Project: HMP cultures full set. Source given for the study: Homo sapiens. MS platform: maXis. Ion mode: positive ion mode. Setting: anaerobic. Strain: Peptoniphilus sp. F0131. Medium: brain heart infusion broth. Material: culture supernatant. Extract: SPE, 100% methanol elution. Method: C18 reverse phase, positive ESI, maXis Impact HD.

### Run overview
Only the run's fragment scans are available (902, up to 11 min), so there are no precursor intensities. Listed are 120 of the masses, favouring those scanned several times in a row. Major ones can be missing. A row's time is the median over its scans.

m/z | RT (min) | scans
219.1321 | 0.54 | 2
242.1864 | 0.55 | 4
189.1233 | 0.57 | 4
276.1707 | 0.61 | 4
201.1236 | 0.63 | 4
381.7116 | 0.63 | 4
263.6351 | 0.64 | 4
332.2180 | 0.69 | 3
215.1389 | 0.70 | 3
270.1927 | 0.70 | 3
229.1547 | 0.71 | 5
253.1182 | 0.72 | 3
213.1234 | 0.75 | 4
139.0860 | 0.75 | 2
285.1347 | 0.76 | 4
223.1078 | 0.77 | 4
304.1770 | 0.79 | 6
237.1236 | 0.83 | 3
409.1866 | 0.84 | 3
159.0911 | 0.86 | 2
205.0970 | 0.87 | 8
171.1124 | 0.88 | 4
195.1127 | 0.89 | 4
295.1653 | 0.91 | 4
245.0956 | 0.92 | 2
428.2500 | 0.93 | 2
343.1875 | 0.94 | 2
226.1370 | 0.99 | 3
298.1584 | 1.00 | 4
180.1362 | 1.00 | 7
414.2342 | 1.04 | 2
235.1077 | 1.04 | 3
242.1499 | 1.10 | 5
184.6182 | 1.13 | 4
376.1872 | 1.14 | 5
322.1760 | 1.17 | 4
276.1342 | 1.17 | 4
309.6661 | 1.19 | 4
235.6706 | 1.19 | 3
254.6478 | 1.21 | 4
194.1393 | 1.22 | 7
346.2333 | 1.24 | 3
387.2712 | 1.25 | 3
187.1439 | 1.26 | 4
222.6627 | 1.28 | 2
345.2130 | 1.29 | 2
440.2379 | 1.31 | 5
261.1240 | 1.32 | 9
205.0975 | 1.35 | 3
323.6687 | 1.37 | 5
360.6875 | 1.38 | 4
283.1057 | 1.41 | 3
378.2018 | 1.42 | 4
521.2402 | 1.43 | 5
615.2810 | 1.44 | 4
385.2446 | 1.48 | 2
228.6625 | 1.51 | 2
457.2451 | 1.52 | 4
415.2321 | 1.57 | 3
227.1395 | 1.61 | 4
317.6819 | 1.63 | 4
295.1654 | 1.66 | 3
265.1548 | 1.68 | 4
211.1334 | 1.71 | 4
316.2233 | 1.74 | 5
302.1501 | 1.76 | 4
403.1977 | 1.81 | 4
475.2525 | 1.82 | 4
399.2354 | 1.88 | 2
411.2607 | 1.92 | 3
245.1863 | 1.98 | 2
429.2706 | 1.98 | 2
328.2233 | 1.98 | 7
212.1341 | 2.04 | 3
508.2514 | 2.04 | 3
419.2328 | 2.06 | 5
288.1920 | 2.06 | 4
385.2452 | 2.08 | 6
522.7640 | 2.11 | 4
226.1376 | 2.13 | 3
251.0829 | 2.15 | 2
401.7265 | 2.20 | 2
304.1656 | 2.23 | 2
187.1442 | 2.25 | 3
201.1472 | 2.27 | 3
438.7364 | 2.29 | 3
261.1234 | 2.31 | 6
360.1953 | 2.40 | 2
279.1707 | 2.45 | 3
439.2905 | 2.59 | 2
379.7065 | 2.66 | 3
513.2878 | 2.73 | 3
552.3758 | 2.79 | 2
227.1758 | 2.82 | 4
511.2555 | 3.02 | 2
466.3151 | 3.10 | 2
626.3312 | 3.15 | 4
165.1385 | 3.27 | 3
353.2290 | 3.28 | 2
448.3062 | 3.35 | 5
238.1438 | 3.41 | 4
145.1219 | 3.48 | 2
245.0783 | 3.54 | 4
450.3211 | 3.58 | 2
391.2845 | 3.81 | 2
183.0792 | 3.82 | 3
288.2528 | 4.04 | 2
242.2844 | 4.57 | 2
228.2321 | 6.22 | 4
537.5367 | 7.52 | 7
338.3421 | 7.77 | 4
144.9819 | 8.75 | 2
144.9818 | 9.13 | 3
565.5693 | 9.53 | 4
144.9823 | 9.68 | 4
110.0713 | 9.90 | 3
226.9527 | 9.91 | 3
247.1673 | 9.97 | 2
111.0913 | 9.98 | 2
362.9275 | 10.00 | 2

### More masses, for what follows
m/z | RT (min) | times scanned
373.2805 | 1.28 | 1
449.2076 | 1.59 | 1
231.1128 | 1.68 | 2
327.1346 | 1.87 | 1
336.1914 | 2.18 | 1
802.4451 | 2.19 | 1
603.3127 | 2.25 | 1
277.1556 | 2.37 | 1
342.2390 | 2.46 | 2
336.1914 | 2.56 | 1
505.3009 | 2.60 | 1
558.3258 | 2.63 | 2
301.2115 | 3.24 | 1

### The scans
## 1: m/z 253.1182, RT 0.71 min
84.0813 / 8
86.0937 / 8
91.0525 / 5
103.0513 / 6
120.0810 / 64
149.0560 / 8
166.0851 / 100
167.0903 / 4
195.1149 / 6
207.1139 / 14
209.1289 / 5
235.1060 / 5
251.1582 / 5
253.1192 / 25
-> [M+H]+ of C12H16N2O4; probably Ser-phe, NC(CO)C(=O)NC(Cc1ccccc1)C(=O)O or a near isomer. Estimated probability 0.86. Class: Carboxylic acids and derivatives.
Annotated peaks: 84.0813: C5H10N+; 120.0810: C8H10N+; 149.0560: C4H9N2O4+; 166.0851: C9H12NO2+ loss of C3H5NO2; 209.1289: C11H17N2O2+ loss of CO2; 235.1060: C12H15N2O3+ loss of H2O; 253.1192: precursor

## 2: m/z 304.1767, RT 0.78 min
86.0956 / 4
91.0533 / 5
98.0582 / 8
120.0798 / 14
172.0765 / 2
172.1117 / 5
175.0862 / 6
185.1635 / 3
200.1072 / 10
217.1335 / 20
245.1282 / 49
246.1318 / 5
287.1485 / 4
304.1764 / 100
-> [M+H]+ of C15H21N5O2; probably N=C(N)NCCCC1NC(=O)C(Cc2ccccc2)NC1=O or a near isomer. Estimated probability 0.78. Class: Carboxylic acids and derivatives.
Annotated peaks: 86.0956: C5H12N+; 91.0533: C7H7+; 120.0798: C8H10N+; 172.0765: C11H10NO+; 172.1117: C12H14N+; 175.0862: C10H11N2O+; 200.1072: C13H14NO+; 217.1335: C13H17N2O+ loss of C2H5N3O; 245.1282: C14H17N2O2+ loss of CH5N3; 287.1485: C15H19N4O2+ loss of NH3; 304.1764: precursor

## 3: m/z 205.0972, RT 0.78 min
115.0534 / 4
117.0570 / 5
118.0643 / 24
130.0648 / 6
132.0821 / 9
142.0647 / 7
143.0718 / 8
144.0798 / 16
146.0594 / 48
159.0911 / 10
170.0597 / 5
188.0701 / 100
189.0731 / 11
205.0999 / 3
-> C11H12N2O2, seen as [M+H]+. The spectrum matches Tryptophan, NC(Cc1c[nH]c2ccccc12)C(=O)O (MSI level 2). The spectrum does not separate it from O=C(O)CNCc1c[nH]c2ccccc12. Belongs to Organoheterocyclic compounds > Indoles and derivatives.
Annotated peaks: 115.0534: C9H7+ loss of C2H6N2O2; 118.0643: C8H8N+ loss of C3H5NO2; 130.0648: C9H8N+ loss of C2H5NO2; 142.0647: C10H8N+ loss of CH5NO2; 144.0798: C10H10N+ loss of CH3NO2; 146.0594: C9H8NO+ loss of C2H5NO; 159.0911: C10H11N2+ loss of CH2O2; 170.0597: C11H8NO+ loss of H2O + NH3; 188.0701: C11H10NO2+ loss of NH3

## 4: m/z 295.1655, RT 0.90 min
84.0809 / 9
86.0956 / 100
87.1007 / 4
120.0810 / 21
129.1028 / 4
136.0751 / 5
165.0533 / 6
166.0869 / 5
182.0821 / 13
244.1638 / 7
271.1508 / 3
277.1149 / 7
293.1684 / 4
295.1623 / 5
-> [M+H]+ of C15H22N2O4; a weak lead is H-Leu-Tyr-OH, CC(C)CC(N)C(=O)NC(Cc1ccc(O)cc1)C(=O)O or something close to it. Estimated probability 0.53. Class: Carboxylic acids and derivatives.
Annotated peaks: 84.0809: C5H10N+; 86.0956: C5H12N+; 120.0810: C8H10N+; 136.0751: C8H10NO+; 165.0533: C9H9O3+; 166.0869: C9H12NO2+; 182.0821: C12H10N2+•; 295.1623: precursor

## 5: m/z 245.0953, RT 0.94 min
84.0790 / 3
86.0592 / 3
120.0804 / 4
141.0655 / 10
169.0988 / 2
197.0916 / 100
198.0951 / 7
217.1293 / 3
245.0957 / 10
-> [M+H]+ of C10H16N2O3S; a weak lead is CSCCC1NC(=O)C2CC(O)CN2C1=O or something close to it. Estimated probability 0.62. Class: Carboxylic acids and derivatives.
Annotated peaks: 141.0655: C6H9N2O2+; 197.0916: C9H13N2O3+ loss of CH4S; 245.0957: precursor

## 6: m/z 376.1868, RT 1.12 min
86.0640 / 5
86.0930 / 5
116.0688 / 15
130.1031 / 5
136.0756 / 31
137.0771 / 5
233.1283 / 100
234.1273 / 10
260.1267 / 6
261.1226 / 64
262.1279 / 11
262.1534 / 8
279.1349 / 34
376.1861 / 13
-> [M+H]+ of C19H25N3O5; probably Pro-Tyr-Pro, O=C(NC(Cc1ccc(O)cc1)C(=O)N1CCCC1C(=O)O)C1CCCN1 or a near isomer. Estimated probability 0.72.
Annotated peaks: 136.0756: C8H10NO+; 233.1283: C13H17N2O2+; 234.1273: C17H16N+; 260.1267: C15H18NO3+; 261.1226: C14H17N2O3+; 262.1534: C14H20N3O2+; 376.1861: precursor

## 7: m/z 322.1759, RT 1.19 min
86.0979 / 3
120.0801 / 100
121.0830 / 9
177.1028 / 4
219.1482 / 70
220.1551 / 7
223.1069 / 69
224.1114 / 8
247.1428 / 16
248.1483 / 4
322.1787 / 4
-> [M+H]+ of C16H23N3O4; probably Val-Phe-Gly, CC(C)C(N)C(=O)NC(Cc1ccccc1)C(=O)NCC(=O)O or a near isomer. Estimated probability 0.79. Class: Polypeptides.
Annotated peaks: 120.0801: C8H10N+; 177.1028: C10H13N2O+; 219.1482: C13H19N2O+; 223.1069: C11H15N2O3+ loss of C5H9NO; 247.1428: C14H19N2O2+ loss of C2H5NO2; 322.1787: precursor

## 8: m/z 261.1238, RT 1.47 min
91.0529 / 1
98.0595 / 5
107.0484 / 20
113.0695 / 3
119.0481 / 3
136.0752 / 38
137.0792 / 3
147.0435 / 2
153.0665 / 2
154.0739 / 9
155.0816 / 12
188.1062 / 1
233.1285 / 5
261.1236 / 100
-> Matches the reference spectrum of cyclo(tyrosyl-prolyl). Formula C14H16N2O3, ion [M+H]+, structure O=C1C(Cc2ccc(O)cc2)N=C(O)C2CCCN12. Compound class: Carboxylic acids and derivatives.
Annotated peaks: 91.0529: C7H7+ benzyl/tropylium; 98.0595: C5H8NO+; 107.0484: C7H7O+ hydroxybenzyl; 113.0695: C5H9N2O+; 119.0481: C8H7O+; 136.0752: C8H10NO+ tyrosine immonium; 147.0435: C9H7O2+; 153.0665: C7H9N2O2+; 154.0739: C7H10N2O2+•; 155.0816: C7H11N2O2+; 188.1062: C12H14NO+ loss of C2H3NO2; 233.1285: C13H17N2O2+ loss of CO; 261.1236: precursor

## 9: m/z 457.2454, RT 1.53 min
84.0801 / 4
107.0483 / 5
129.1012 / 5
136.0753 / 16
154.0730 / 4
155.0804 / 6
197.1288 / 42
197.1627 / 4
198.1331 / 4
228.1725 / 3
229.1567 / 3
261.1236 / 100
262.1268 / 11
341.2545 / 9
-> [M+H]+ of C24H32N4O5; a weak lead is Mabetailiamide, CC(C)C1NC(=O)C2CCCN2C(=O)C(Cc2ccc(O)cc2)NC(=O)C2CCCN2C1=O or something close to it. Estimated probability 0.58. Class: Carboxylic acids and derivatives.
Annotated peaks: 84.0801: C5H10N+; 107.0483: C7H7O+; 129.1012: C6H13N2O+; 136.0753: C8H10NO+; 155.0804: C7H11N2O2+; 197.1288: C10H17N2O2+; 261.1236: C14H17N2O3+

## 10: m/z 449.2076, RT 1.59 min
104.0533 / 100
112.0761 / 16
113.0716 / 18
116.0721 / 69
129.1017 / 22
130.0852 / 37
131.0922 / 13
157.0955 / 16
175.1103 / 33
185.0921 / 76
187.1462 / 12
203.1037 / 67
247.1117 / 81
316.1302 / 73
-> [M+H]+ of C18H32N4O7S; probably CSCCC(NC(=O)C(NC(=O)C(N)C(C)O)C(C)O)C(=O)N1CCCC1C(=O)O or a near isomer. Estimated probability 0.74. Class: Carboxylic acids and derivatives.
Annotated peaks: 104.0533: C4H10NS+; 112.0761: C6H10NO+; 113.0716: C5H9N2O+; 129.1017: C6H13N2O+; 130.0852: C6H12NO2+; 131.0922: C4H11N4O+; 157.0955: C7H13N2O2+; 175.1103: C12H15O+; 185.0921: C8H13N2O3+; 187.1462: C14H19+; 203.1037: C11H13N3O+•; 247.1117: C10H19N2O3S+

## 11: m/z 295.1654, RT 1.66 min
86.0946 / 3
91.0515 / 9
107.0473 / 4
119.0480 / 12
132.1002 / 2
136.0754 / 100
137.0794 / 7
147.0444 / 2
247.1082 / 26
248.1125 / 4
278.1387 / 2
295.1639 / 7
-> [M+H]+ of C15H22N2O4. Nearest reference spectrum H-Tyr-Leu-OH, CC(C)CC(NC(=O)C(N)Cc1ccc(O)cc1)C(=O)O; the fit is partial, so an isomer is as likely. The isomer H-Tyr-Ile-OH (CCC(C)C(NC(=O)C(N)Cc1ccc(O)cc1)C(=O)O) fits about as well. (Carboxylic acids and derivatives).
Annotated peaks: 119.0480: C8H7O+; 132.1002: C6H14NO2+; 136.0754: C8H10NO+; 147.0444: C9H7O2+; 278.1387: C15H20NO4+ loss of NH3; 295.1639: precursor

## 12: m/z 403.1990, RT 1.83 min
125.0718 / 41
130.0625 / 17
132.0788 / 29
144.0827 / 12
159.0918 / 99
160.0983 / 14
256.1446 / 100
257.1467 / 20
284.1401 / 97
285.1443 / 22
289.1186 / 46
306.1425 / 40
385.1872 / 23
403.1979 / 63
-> [M+H]+ of C20H26N4O5; a weak lead is CC(O)C(NC(=O)C(Cc1c[nH]c2ccccc12)NC(=O)C1CCCN1)C(=O)O or something close to it. Estimated probability 0.66. Class: Carboxylic acids and derivatives.
Annotated peaks: 159.0918: C10H11N2+; 160.0983: C10H12N2+•; 256.1446: C15H18N3O+; 289.1186: C15H17N2O4+; 306.1425: C15H20N3O4+ loss of C5H7NO; 385.1872: C20H25N4O4+ loss of H2O; 403.1979: precursor

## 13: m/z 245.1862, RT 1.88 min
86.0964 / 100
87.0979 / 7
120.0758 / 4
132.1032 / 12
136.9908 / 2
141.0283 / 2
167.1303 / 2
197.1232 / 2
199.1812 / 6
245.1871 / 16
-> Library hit: Leucylleucine; C12H24N2O3; [M+H]+; CC(C)CC(N)C(=O)NC(CC(C)C)C(=O)O. The isomer H-Leu-Ile-OH (CCC(C)C(NC(=O)C(N)CC(C)C)C(=O)O) fits about as well. Class: Carboxylic acids and derivatives.
Annotated peaks: 86.0964: C5H12N+; 199.1812: C11H23N2O+ loss of CH2O2; 245.1871: precursor

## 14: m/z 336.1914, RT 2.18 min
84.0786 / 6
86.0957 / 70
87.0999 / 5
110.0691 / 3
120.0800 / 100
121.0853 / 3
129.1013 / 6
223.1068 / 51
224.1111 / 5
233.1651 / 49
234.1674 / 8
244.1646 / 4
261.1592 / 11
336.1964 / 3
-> [M+H]+ of C17H25N3O4; a weak lead is Leu-Phe-Gly, CC(C)CC(N)C(=O)NC(Cc1ccccc1)C(=O)NCC(=O)O or something close to it. Estimated probability 0.52. Class: Polypeptides.
Ranked candidates for C17H25N3O4 [M+H]+: Leu-Phe-Gly, CC(C)CC(N)C(=O)NC(Cc1ccccc1)C(=O)NCC(=O)O 0.38; Ile-Phe-Gly, CCC(C)C(N)C(=O)NC(Cc1ccccc1)C(=O)NCC(=O)O 0.07; none of these 0.55
Annotated peaks: 86.0957: C5H12N+; 120.0800: C8H10N+; 129.1013: C6H13N2O+; 223.1068: C11H15N2O3+; 233.1651: C14H21N2O+; 244.1646: C11H22N3O3+ loss of C6H4O; 261.1592: C15H21N2O2+ loss of C2H5NO2

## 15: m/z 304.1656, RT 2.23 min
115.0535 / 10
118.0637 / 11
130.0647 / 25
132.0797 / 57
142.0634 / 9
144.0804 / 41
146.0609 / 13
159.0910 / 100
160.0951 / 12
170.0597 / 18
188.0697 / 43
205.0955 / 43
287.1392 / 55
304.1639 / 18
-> [M+H]+ of C16H21N3O3; a weak lead is tryptophylvaline, CC(C)C(NC(=O)C(N)Cc1c[nH]c2ccccc12)C(=O)O or something close to it. Estimated probability 0.57. Class: Carboxylic acids and derivatives.
Annotated peaks: 115.0535: C9H7+; 118.0637: C8H8N+; 130.0647: C9H8N+; 132.0797: C9H10N+; 144.0804: C10H10N+; 159.0910: C10H11N2+; 170.0597: C11H8NO+; 188.0697: C11H10NO2+; 205.0955: C11H13N2O2+ loss of C5H9NO; 287.1392: C16H19N2O3+ loss of NH3; 304.1639: precursor

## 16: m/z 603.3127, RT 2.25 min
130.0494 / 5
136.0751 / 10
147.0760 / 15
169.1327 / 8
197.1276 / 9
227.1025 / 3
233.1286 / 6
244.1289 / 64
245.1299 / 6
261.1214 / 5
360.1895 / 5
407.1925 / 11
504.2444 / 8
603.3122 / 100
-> [M+H]+ of C29H42N6O8; probably CC(C)C(N)C(=O)N1CCCC1C(=O)NC(Cc1ccc(O)cc1)C(=O)N1CCCC1C(=O)NC(CCC(N)=O)C(=O)O or a near isomer. Estimated probability 0.77. Class: Polypeptides.
Annotated peaks: 130.0494: C5H8NO3+; 136.0751: C8H10NO+; 147.0760: C5H11N2O3+; 169.1327: C9H17N2O+; 197.1276: C10H17N2O2+; 233.1286: C13H17N2O2+; 244.1289: C10H18N3O4+; 261.1214: C14H17N2O3+; 360.1895: C19H26N3O4+; 504.2444: C24H34N5O7+ loss of C5H9NO; 603.3122: precursor

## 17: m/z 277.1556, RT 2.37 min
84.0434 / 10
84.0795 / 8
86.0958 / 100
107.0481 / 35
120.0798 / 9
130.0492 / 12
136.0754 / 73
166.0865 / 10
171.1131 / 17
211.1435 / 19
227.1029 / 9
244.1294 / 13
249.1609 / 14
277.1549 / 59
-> [M+H]+ of C15H20N2O3. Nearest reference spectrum Cyclo(Tyr-Leu), CC(C)CC1NC(=O)C(Cc2ccc(O)cc2)NC1=O; the fit is partial, so an isomer is as likely. Class: Carboxylic acids and derivatives.
Annotated peaks: 84.0795: C5H10N+; 86.0958: C5H12N+; 107.0481: C7H7O+; 136.0754: C8H10NO+; 171.1131: C8H15N2O2+; 249.1609: C14H21N2O2+ loss of CO; 277.1549: precursor

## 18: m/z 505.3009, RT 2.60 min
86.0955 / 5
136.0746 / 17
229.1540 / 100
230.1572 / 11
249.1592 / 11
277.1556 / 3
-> [M+H]+ of C26H40N4O6; a weak lead is CCC(C)C(NC(=O)C1CCCN1C(=O)C(NC(=O)C(N)Cc1ccc(O)cc1)C(C)CC)C(=O)O or something close to it. Estimated probability 0.53. Class: Polypeptides.
Ranked candidates for C26H40N4O6 [M+H]+: CCC(C)C(NC(=O)C1CCCN1C(=O)C(NC(=O)C(N)Cc1ccc(O)cc1)C(C)CC)C(=O)O 0.38; CCC(C)C(NC(=O)C1CCCN1C(=O)C(CC(C)C)NC(=O)C(N)Cc1ccc(O)cc1)C(=O)O (in silico) 0.03; CCC(C)C(NC(=O)C(N)Cc1ccc(O)cc1)C(=O)N1CCCC1C(=O)NC(CC(C)C)C(=O)O (in silico) 0.03; none of these 0.56
Annotated peaks: 86.0955: C5H12N+; 136.0746: C8H10NO+; 229.1540: C11H21N2O3+; 249.1592: C14H21N2O2+

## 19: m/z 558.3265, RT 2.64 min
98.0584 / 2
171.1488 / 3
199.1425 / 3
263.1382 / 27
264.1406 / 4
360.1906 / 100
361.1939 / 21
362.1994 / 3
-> [M+H]+ of C29H43N5O6; probably CC(C)C(N)C(=O)NC(C(=O)N1CCCC1C(=O)N1CCCC1C(=O)NC(Cc1ccccc1)C(=O)O)C(C)C or a near isomer. Estimated probability 0.78. Class: Polypeptides.
Annotated peaks: 263.1382: C14H19N2O3+; 360.1906: C19H26N3O4+

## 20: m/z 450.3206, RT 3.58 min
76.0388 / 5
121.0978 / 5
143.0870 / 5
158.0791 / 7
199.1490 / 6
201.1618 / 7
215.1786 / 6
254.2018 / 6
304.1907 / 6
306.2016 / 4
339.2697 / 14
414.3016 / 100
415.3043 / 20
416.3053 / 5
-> Formula C26H43NO5, ion [M+H]+. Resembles Glycoursodeoxycholic acid (CC(CCC(=O)NCC(=O)O)C1CCC2C3C(O)CC4CC(O)CCC4(C)C3CCC12C) but not peak for peak; possibly an isomer. Belongs to Lipids and lipid-like molecules > Steroids and steroid derivatives.
Annotated peaks: 199.1490: C15H19+; 201.1618: C15H21+; 215.1786: C16H23+; 304.1907: C18H26NO3+; 339.2697: C24H35O+; 414.3016: C26H40NO3+ loss of 2 H2O

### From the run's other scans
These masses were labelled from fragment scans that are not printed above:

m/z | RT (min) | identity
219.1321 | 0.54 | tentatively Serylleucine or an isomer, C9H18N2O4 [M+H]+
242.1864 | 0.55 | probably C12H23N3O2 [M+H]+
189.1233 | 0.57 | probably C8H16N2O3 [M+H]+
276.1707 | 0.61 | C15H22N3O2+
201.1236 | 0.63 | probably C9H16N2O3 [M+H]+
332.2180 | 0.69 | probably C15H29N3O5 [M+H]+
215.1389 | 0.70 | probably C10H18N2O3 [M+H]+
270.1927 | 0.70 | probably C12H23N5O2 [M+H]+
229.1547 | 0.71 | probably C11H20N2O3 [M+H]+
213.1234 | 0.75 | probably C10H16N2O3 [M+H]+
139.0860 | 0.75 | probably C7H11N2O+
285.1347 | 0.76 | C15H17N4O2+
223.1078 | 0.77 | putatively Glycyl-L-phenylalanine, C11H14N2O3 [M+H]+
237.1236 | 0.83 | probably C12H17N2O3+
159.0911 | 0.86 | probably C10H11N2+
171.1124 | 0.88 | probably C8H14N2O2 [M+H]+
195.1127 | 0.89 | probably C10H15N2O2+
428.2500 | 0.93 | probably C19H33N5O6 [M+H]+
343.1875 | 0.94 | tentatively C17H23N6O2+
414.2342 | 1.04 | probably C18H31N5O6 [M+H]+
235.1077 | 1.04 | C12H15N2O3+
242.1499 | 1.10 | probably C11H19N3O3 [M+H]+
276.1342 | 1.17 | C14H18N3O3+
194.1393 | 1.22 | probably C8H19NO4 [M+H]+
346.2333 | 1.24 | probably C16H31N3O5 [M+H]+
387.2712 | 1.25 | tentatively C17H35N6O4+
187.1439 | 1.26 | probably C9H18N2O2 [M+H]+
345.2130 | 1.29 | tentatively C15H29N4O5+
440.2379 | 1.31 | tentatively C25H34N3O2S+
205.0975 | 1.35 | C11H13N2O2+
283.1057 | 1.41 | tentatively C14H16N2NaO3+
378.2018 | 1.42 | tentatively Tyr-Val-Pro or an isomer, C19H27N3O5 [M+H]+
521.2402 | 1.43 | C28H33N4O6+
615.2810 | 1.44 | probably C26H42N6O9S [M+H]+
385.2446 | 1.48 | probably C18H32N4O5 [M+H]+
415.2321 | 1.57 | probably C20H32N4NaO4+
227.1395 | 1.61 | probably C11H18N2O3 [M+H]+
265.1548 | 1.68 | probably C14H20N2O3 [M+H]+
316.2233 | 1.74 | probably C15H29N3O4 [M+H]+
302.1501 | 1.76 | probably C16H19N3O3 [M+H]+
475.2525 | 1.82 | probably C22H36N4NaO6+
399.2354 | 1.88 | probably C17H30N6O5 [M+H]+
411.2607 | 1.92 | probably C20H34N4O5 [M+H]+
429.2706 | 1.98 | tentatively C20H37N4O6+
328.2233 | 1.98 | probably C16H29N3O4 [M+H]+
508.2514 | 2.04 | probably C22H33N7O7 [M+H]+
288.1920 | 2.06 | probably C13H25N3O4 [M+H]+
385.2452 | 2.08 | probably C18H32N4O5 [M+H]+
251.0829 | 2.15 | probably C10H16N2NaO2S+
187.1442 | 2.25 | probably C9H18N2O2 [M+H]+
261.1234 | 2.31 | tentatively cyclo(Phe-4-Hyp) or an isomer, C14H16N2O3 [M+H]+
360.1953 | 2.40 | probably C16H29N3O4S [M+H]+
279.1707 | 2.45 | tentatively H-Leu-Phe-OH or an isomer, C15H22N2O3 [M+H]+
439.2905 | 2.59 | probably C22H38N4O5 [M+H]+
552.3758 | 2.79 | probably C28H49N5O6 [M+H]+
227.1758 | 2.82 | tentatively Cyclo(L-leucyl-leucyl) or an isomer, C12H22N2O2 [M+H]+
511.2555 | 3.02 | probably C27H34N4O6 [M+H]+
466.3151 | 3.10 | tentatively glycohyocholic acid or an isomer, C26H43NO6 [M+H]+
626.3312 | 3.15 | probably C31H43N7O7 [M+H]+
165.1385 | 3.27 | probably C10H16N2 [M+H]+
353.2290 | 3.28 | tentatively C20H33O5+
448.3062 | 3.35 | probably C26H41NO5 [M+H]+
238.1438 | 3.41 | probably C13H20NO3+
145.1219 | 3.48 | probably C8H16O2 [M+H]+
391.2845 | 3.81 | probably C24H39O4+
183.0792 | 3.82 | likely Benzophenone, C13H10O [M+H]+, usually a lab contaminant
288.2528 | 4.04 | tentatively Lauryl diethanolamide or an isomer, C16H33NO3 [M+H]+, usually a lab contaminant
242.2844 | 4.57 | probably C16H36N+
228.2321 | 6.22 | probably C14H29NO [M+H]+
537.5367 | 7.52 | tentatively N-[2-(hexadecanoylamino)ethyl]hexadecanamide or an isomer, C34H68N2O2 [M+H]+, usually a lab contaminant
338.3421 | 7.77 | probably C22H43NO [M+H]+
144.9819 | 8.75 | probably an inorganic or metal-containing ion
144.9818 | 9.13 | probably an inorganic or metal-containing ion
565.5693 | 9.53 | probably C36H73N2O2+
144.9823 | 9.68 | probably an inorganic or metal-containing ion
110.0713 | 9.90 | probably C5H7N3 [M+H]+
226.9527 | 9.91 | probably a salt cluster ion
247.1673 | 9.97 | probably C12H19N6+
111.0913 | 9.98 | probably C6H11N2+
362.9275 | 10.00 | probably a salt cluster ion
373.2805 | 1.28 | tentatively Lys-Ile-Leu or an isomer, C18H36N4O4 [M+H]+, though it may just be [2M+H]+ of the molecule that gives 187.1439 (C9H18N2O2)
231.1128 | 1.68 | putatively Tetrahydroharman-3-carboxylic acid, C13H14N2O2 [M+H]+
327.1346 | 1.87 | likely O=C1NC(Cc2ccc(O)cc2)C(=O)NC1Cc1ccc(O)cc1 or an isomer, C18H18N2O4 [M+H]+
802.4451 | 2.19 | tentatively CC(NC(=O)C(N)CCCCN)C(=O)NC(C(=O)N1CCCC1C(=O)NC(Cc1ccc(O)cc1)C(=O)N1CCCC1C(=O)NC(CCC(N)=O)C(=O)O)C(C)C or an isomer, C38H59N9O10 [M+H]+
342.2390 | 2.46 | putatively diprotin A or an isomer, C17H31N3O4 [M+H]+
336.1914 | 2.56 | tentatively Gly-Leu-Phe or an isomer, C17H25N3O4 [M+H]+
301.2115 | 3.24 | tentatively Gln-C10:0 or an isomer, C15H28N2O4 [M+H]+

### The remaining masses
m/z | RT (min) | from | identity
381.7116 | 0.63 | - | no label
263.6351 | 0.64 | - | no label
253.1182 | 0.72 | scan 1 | likely Ser-phe or an isomer, C12H16N2O4 [M+H]+
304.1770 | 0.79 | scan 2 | likely N=C(N)NCCCC1NC(=O)C(Cc2ccccc2)NC1=O or an isomer, C15H21N5O2 [M+H]+
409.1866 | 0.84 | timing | probably [2M+H]+ of the molecule that gives 205.0970 (putatively Tryptophan or an isomer)
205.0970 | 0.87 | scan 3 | putatively Tryptophan or an isomer, C11H12N2O2 [M+H]+
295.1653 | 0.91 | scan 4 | tentatively H-Leu-Tyr-OH or an isomer, C15H22N2O4 [M+H]+
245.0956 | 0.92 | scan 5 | tentatively CSCCC1NC(=O)C2CC(O)CN2C1=O or an isomer, C10H16N2O3S [M+H]+
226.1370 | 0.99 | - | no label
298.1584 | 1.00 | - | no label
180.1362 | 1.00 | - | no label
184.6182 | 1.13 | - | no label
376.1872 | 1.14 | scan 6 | likely Pro-Tyr-Pro or an isomer, C19H25N3O5 [M+H]+
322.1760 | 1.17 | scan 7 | likely Val-Phe-Gly or an isomer, C16H23N3O4 [M+H]+
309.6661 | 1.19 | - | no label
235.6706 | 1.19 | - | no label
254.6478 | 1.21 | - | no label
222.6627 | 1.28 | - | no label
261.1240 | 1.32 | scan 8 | putatively cyclo(tyrosyl-prolyl), C14H16N2O3 [M+H]+
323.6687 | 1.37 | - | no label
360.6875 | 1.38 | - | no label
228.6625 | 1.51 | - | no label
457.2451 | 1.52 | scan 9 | tentatively Mabetailiamide or an isomer, C24H32N4O5 [M+H]+
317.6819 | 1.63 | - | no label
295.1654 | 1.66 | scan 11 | tentatively H-Tyr-Leu-OH or an isomer, C15H22N2O4 [M+H]+
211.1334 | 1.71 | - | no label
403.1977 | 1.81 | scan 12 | tentatively CC(O)C(NC(=O)C(Cc1c[nH]c2ccccc12)NC(=O)C1CCCN1)C(=O)O or an isomer, C20H26N4O5 [M+H]+
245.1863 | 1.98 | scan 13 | putatively Leucylleucine or an isomer, C12H24N2O3 [M+H]+
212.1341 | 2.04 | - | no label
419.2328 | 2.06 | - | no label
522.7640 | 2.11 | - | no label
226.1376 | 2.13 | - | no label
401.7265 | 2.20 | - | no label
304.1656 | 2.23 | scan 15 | tentatively tryptophylvaline or an isomer, C16H21N3O3 [M+H]+
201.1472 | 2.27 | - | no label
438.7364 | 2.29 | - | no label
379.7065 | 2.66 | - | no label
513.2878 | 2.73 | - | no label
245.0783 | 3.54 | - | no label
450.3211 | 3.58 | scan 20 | tentatively Glycoursodeoxycholic acid or an isomer, C26H43NO5 [M+H]+
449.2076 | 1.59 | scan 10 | likely CSCCC(NC(=O)C(NC(=O)C(N)C(C)O)C(C)O)C(=O)N1CCCC1C(=O)O or an isomer, C18H32N4O7S [M+H]+
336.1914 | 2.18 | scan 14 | tentatively Leu-Phe-Gly or an isomer, C17H25N3O4 [M+H]+
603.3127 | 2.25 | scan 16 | likely CC(C)C(N)C(=O)N1CCCC1C(=O)NC(Cc1ccc(O)cc1)C(=O)N1CCCC1C(=O)NC(CCC(N)=O)C(=O)O or an isomer, C29H42N6O8 [M+H]+
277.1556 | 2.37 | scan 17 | tentatively Cyclo(Tyr-Leu) or an isomer, C15H20N2O3 [M+H]+
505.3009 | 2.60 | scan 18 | tentatively CCC(C)C(NC(=O)C1CCCN1C(=O)C(NC(=O)C(N)Cc1ccc(O)cc1)C(C)CC)C(=O)O or an isomer, C26H40N4O6 [M+H]+
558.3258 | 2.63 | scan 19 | likely CC(C)C(N)C(=O)NC(C(=O)N1CCCC1C(=O)N1CCCC1C(=O)NC(Cc1ccccc1)C(=O)O)C(C)C or an isomer, C29H43N5O6 [M+H]+

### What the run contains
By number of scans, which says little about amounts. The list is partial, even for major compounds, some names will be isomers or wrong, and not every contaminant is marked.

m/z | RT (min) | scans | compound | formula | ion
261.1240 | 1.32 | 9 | putatively cyclo(tyrosyl-prolyl) | C14H16N2O3 | [M+H]+
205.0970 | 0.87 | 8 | putatively Tryptophan or an isomer | C11H12N2O2 | [M+H]+
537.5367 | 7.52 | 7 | tentatively N-[2-(hexadecanoylamino)ethyl]hexadecanamide or an isomer, usually a lab contaminant | C34H68N2O2 | [M+H]+
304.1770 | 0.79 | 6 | likely N=C(N)NCCCC1NC(=O)C(Cc2ccccc2)NC1=O or an isomer | C15H21N5O2 | [M+H]+
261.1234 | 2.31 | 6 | tentatively cyclo(Phe-4-Hyp) or an isomer | C14H16N2O3 | [M+H]+
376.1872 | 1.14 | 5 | likely Pro-Tyr-Pro or an isomer | C19H25N3O5 | [M+H]+
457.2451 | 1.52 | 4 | tentatively Mabetailiamide or an isomer | C24H32N4O5 | [M+H]+
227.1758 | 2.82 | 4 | tentatively Cyclo(L-leucyl-leucyl) or an isomer | C12H22N2O2 | [M+H]+
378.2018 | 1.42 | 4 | tentatively Tyr-Val-Pro or an isomer | C19H27N3O5 | [M+H]+
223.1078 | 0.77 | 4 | putatively Glycyl-L-phenylalanine | C11H14N2O3 | [M+H]+
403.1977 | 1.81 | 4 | tentatively CC(O)C(NC(=O)C(Cc1c[nH]c2ccccc12)NC(=O)C1CCCN1)C(=O)O or an isomer | C20H26N4O5 | [M+H]+
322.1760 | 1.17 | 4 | likely Val-Phe-Gly or an isomer | C16H23N3O4 | [M+H]+
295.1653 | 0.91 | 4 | tentatively H-Leu-Tyr-OH or an isomer | C15H22N2O4 | [M+H]+
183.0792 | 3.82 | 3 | likely Benzophenone, usually a lab contaminant | C13H10O | [M+H]+
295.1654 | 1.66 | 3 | tentatively H-Tyr-Leu-OH or an isomer | C15H22N2O4 | [M+H]+
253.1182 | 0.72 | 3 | likely Ser-phe or an isomer | C12H16N2O4 | [M+H]+
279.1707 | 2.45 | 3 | tentatively H-Leu-Phe-OH or an isomer | C15H22N2O3 | [M+H]+
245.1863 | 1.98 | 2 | putatively Leucylleucine or an isomer | C12H24N2O3 | [M+H]+
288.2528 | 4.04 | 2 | tentatively Lauryl diethanolamide or an isomer, usually a lab contaminant | C16H33NO3 | [M+H]+
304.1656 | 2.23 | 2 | tentatively tryptophylvaline or an isomer | C16H21N3O3 | [M+H]+
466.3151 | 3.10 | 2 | tentatively glycohyocholic acid or an isomer | C26H43NO6 | [M+H]+
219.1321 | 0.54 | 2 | tentatively Serylleucine or an isomer | C9H18N2O4 | [M+H]+
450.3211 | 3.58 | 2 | tentatively Glycoursodeoxycholic acid or an isomer | C26H43NO5 | [M+H]+
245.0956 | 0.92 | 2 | tentatively CSCCC1NC(=O)C2CC(O)CN2C1=O or an isomer | C10H16N2O3S | [M+H]+
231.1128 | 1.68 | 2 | putatively Tetrahydroharman-3-carboxylic acid | C13H14N2O2 | [M+H]+
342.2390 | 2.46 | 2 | putatively diprotin A or an isomer | C17H31N3O4 | [M+H]+
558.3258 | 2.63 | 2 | likely CC(C)C(N)C(=O)NC(C(=O)N1CCCC1C(=O)N1CCCC1C(=O)NC(Cc1ccccc1)C(=O)O)C(C)C or an isomer | C29H43N5O6 | [M+H]+
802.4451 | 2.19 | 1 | tentatively CC(NC(=O)C(N)CCCCN)C(=O)NC(C(=O)N1CCCC1C(=O)NC(Cc1ccc(O)cc1)C(=O)N1CCCC1C(=O)NC(CCC(N)=O)C(=O)O)C(C)C or an isomer | C38H59N9O10 | [M+H]+
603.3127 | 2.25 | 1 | likely CC(C)C(N)C(=O)N1CCCC1C(=O)NC(Cc1ccc(O)cc1)C(=O)N1CCCC1C(=O)NC(CCC(N)=O)C(=O)O or an isomer | C29H42N6O8 | [M+H]+
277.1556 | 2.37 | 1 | tentatively Cyclo(Tyr-Leu) or an isomer | C15H20N2O3 | [M+H]+
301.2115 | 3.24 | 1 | tentatively Gln-C10:0 or an isomer | C15H28N2O4 | [M+H]+
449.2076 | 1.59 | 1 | likely CSCCC(NC(=O)C(NC(=O)C(N)C(C)O)C(C)O)C(=O)N1CCCC1C(=O)O or an isomer | C18H32N4O7S | [M+H]+
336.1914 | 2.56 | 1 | tentatively Gly-Leu-Phe or an isomer | C17H25N3O4 | [M+H]+
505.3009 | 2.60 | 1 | tentatively CCC(C)C(NC(=O)C1CCCN1C(=O)C(NC(=O)C(N)Cc1ccc(O)cc1)C(C)CC)C(=O)O or an isomer | C26H40N4O6 | [M+H]+
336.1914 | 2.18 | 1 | tentatively Leu-Phe-Gly or an isomer | C17H25N3O4 | [M+H]+
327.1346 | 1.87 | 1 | likely O=C1NC(Cc2ccc(O)cc2)C(=O)NC1Cc1ccc(O)cc1 or an isomer | C18H18N2O4 | [M+H]+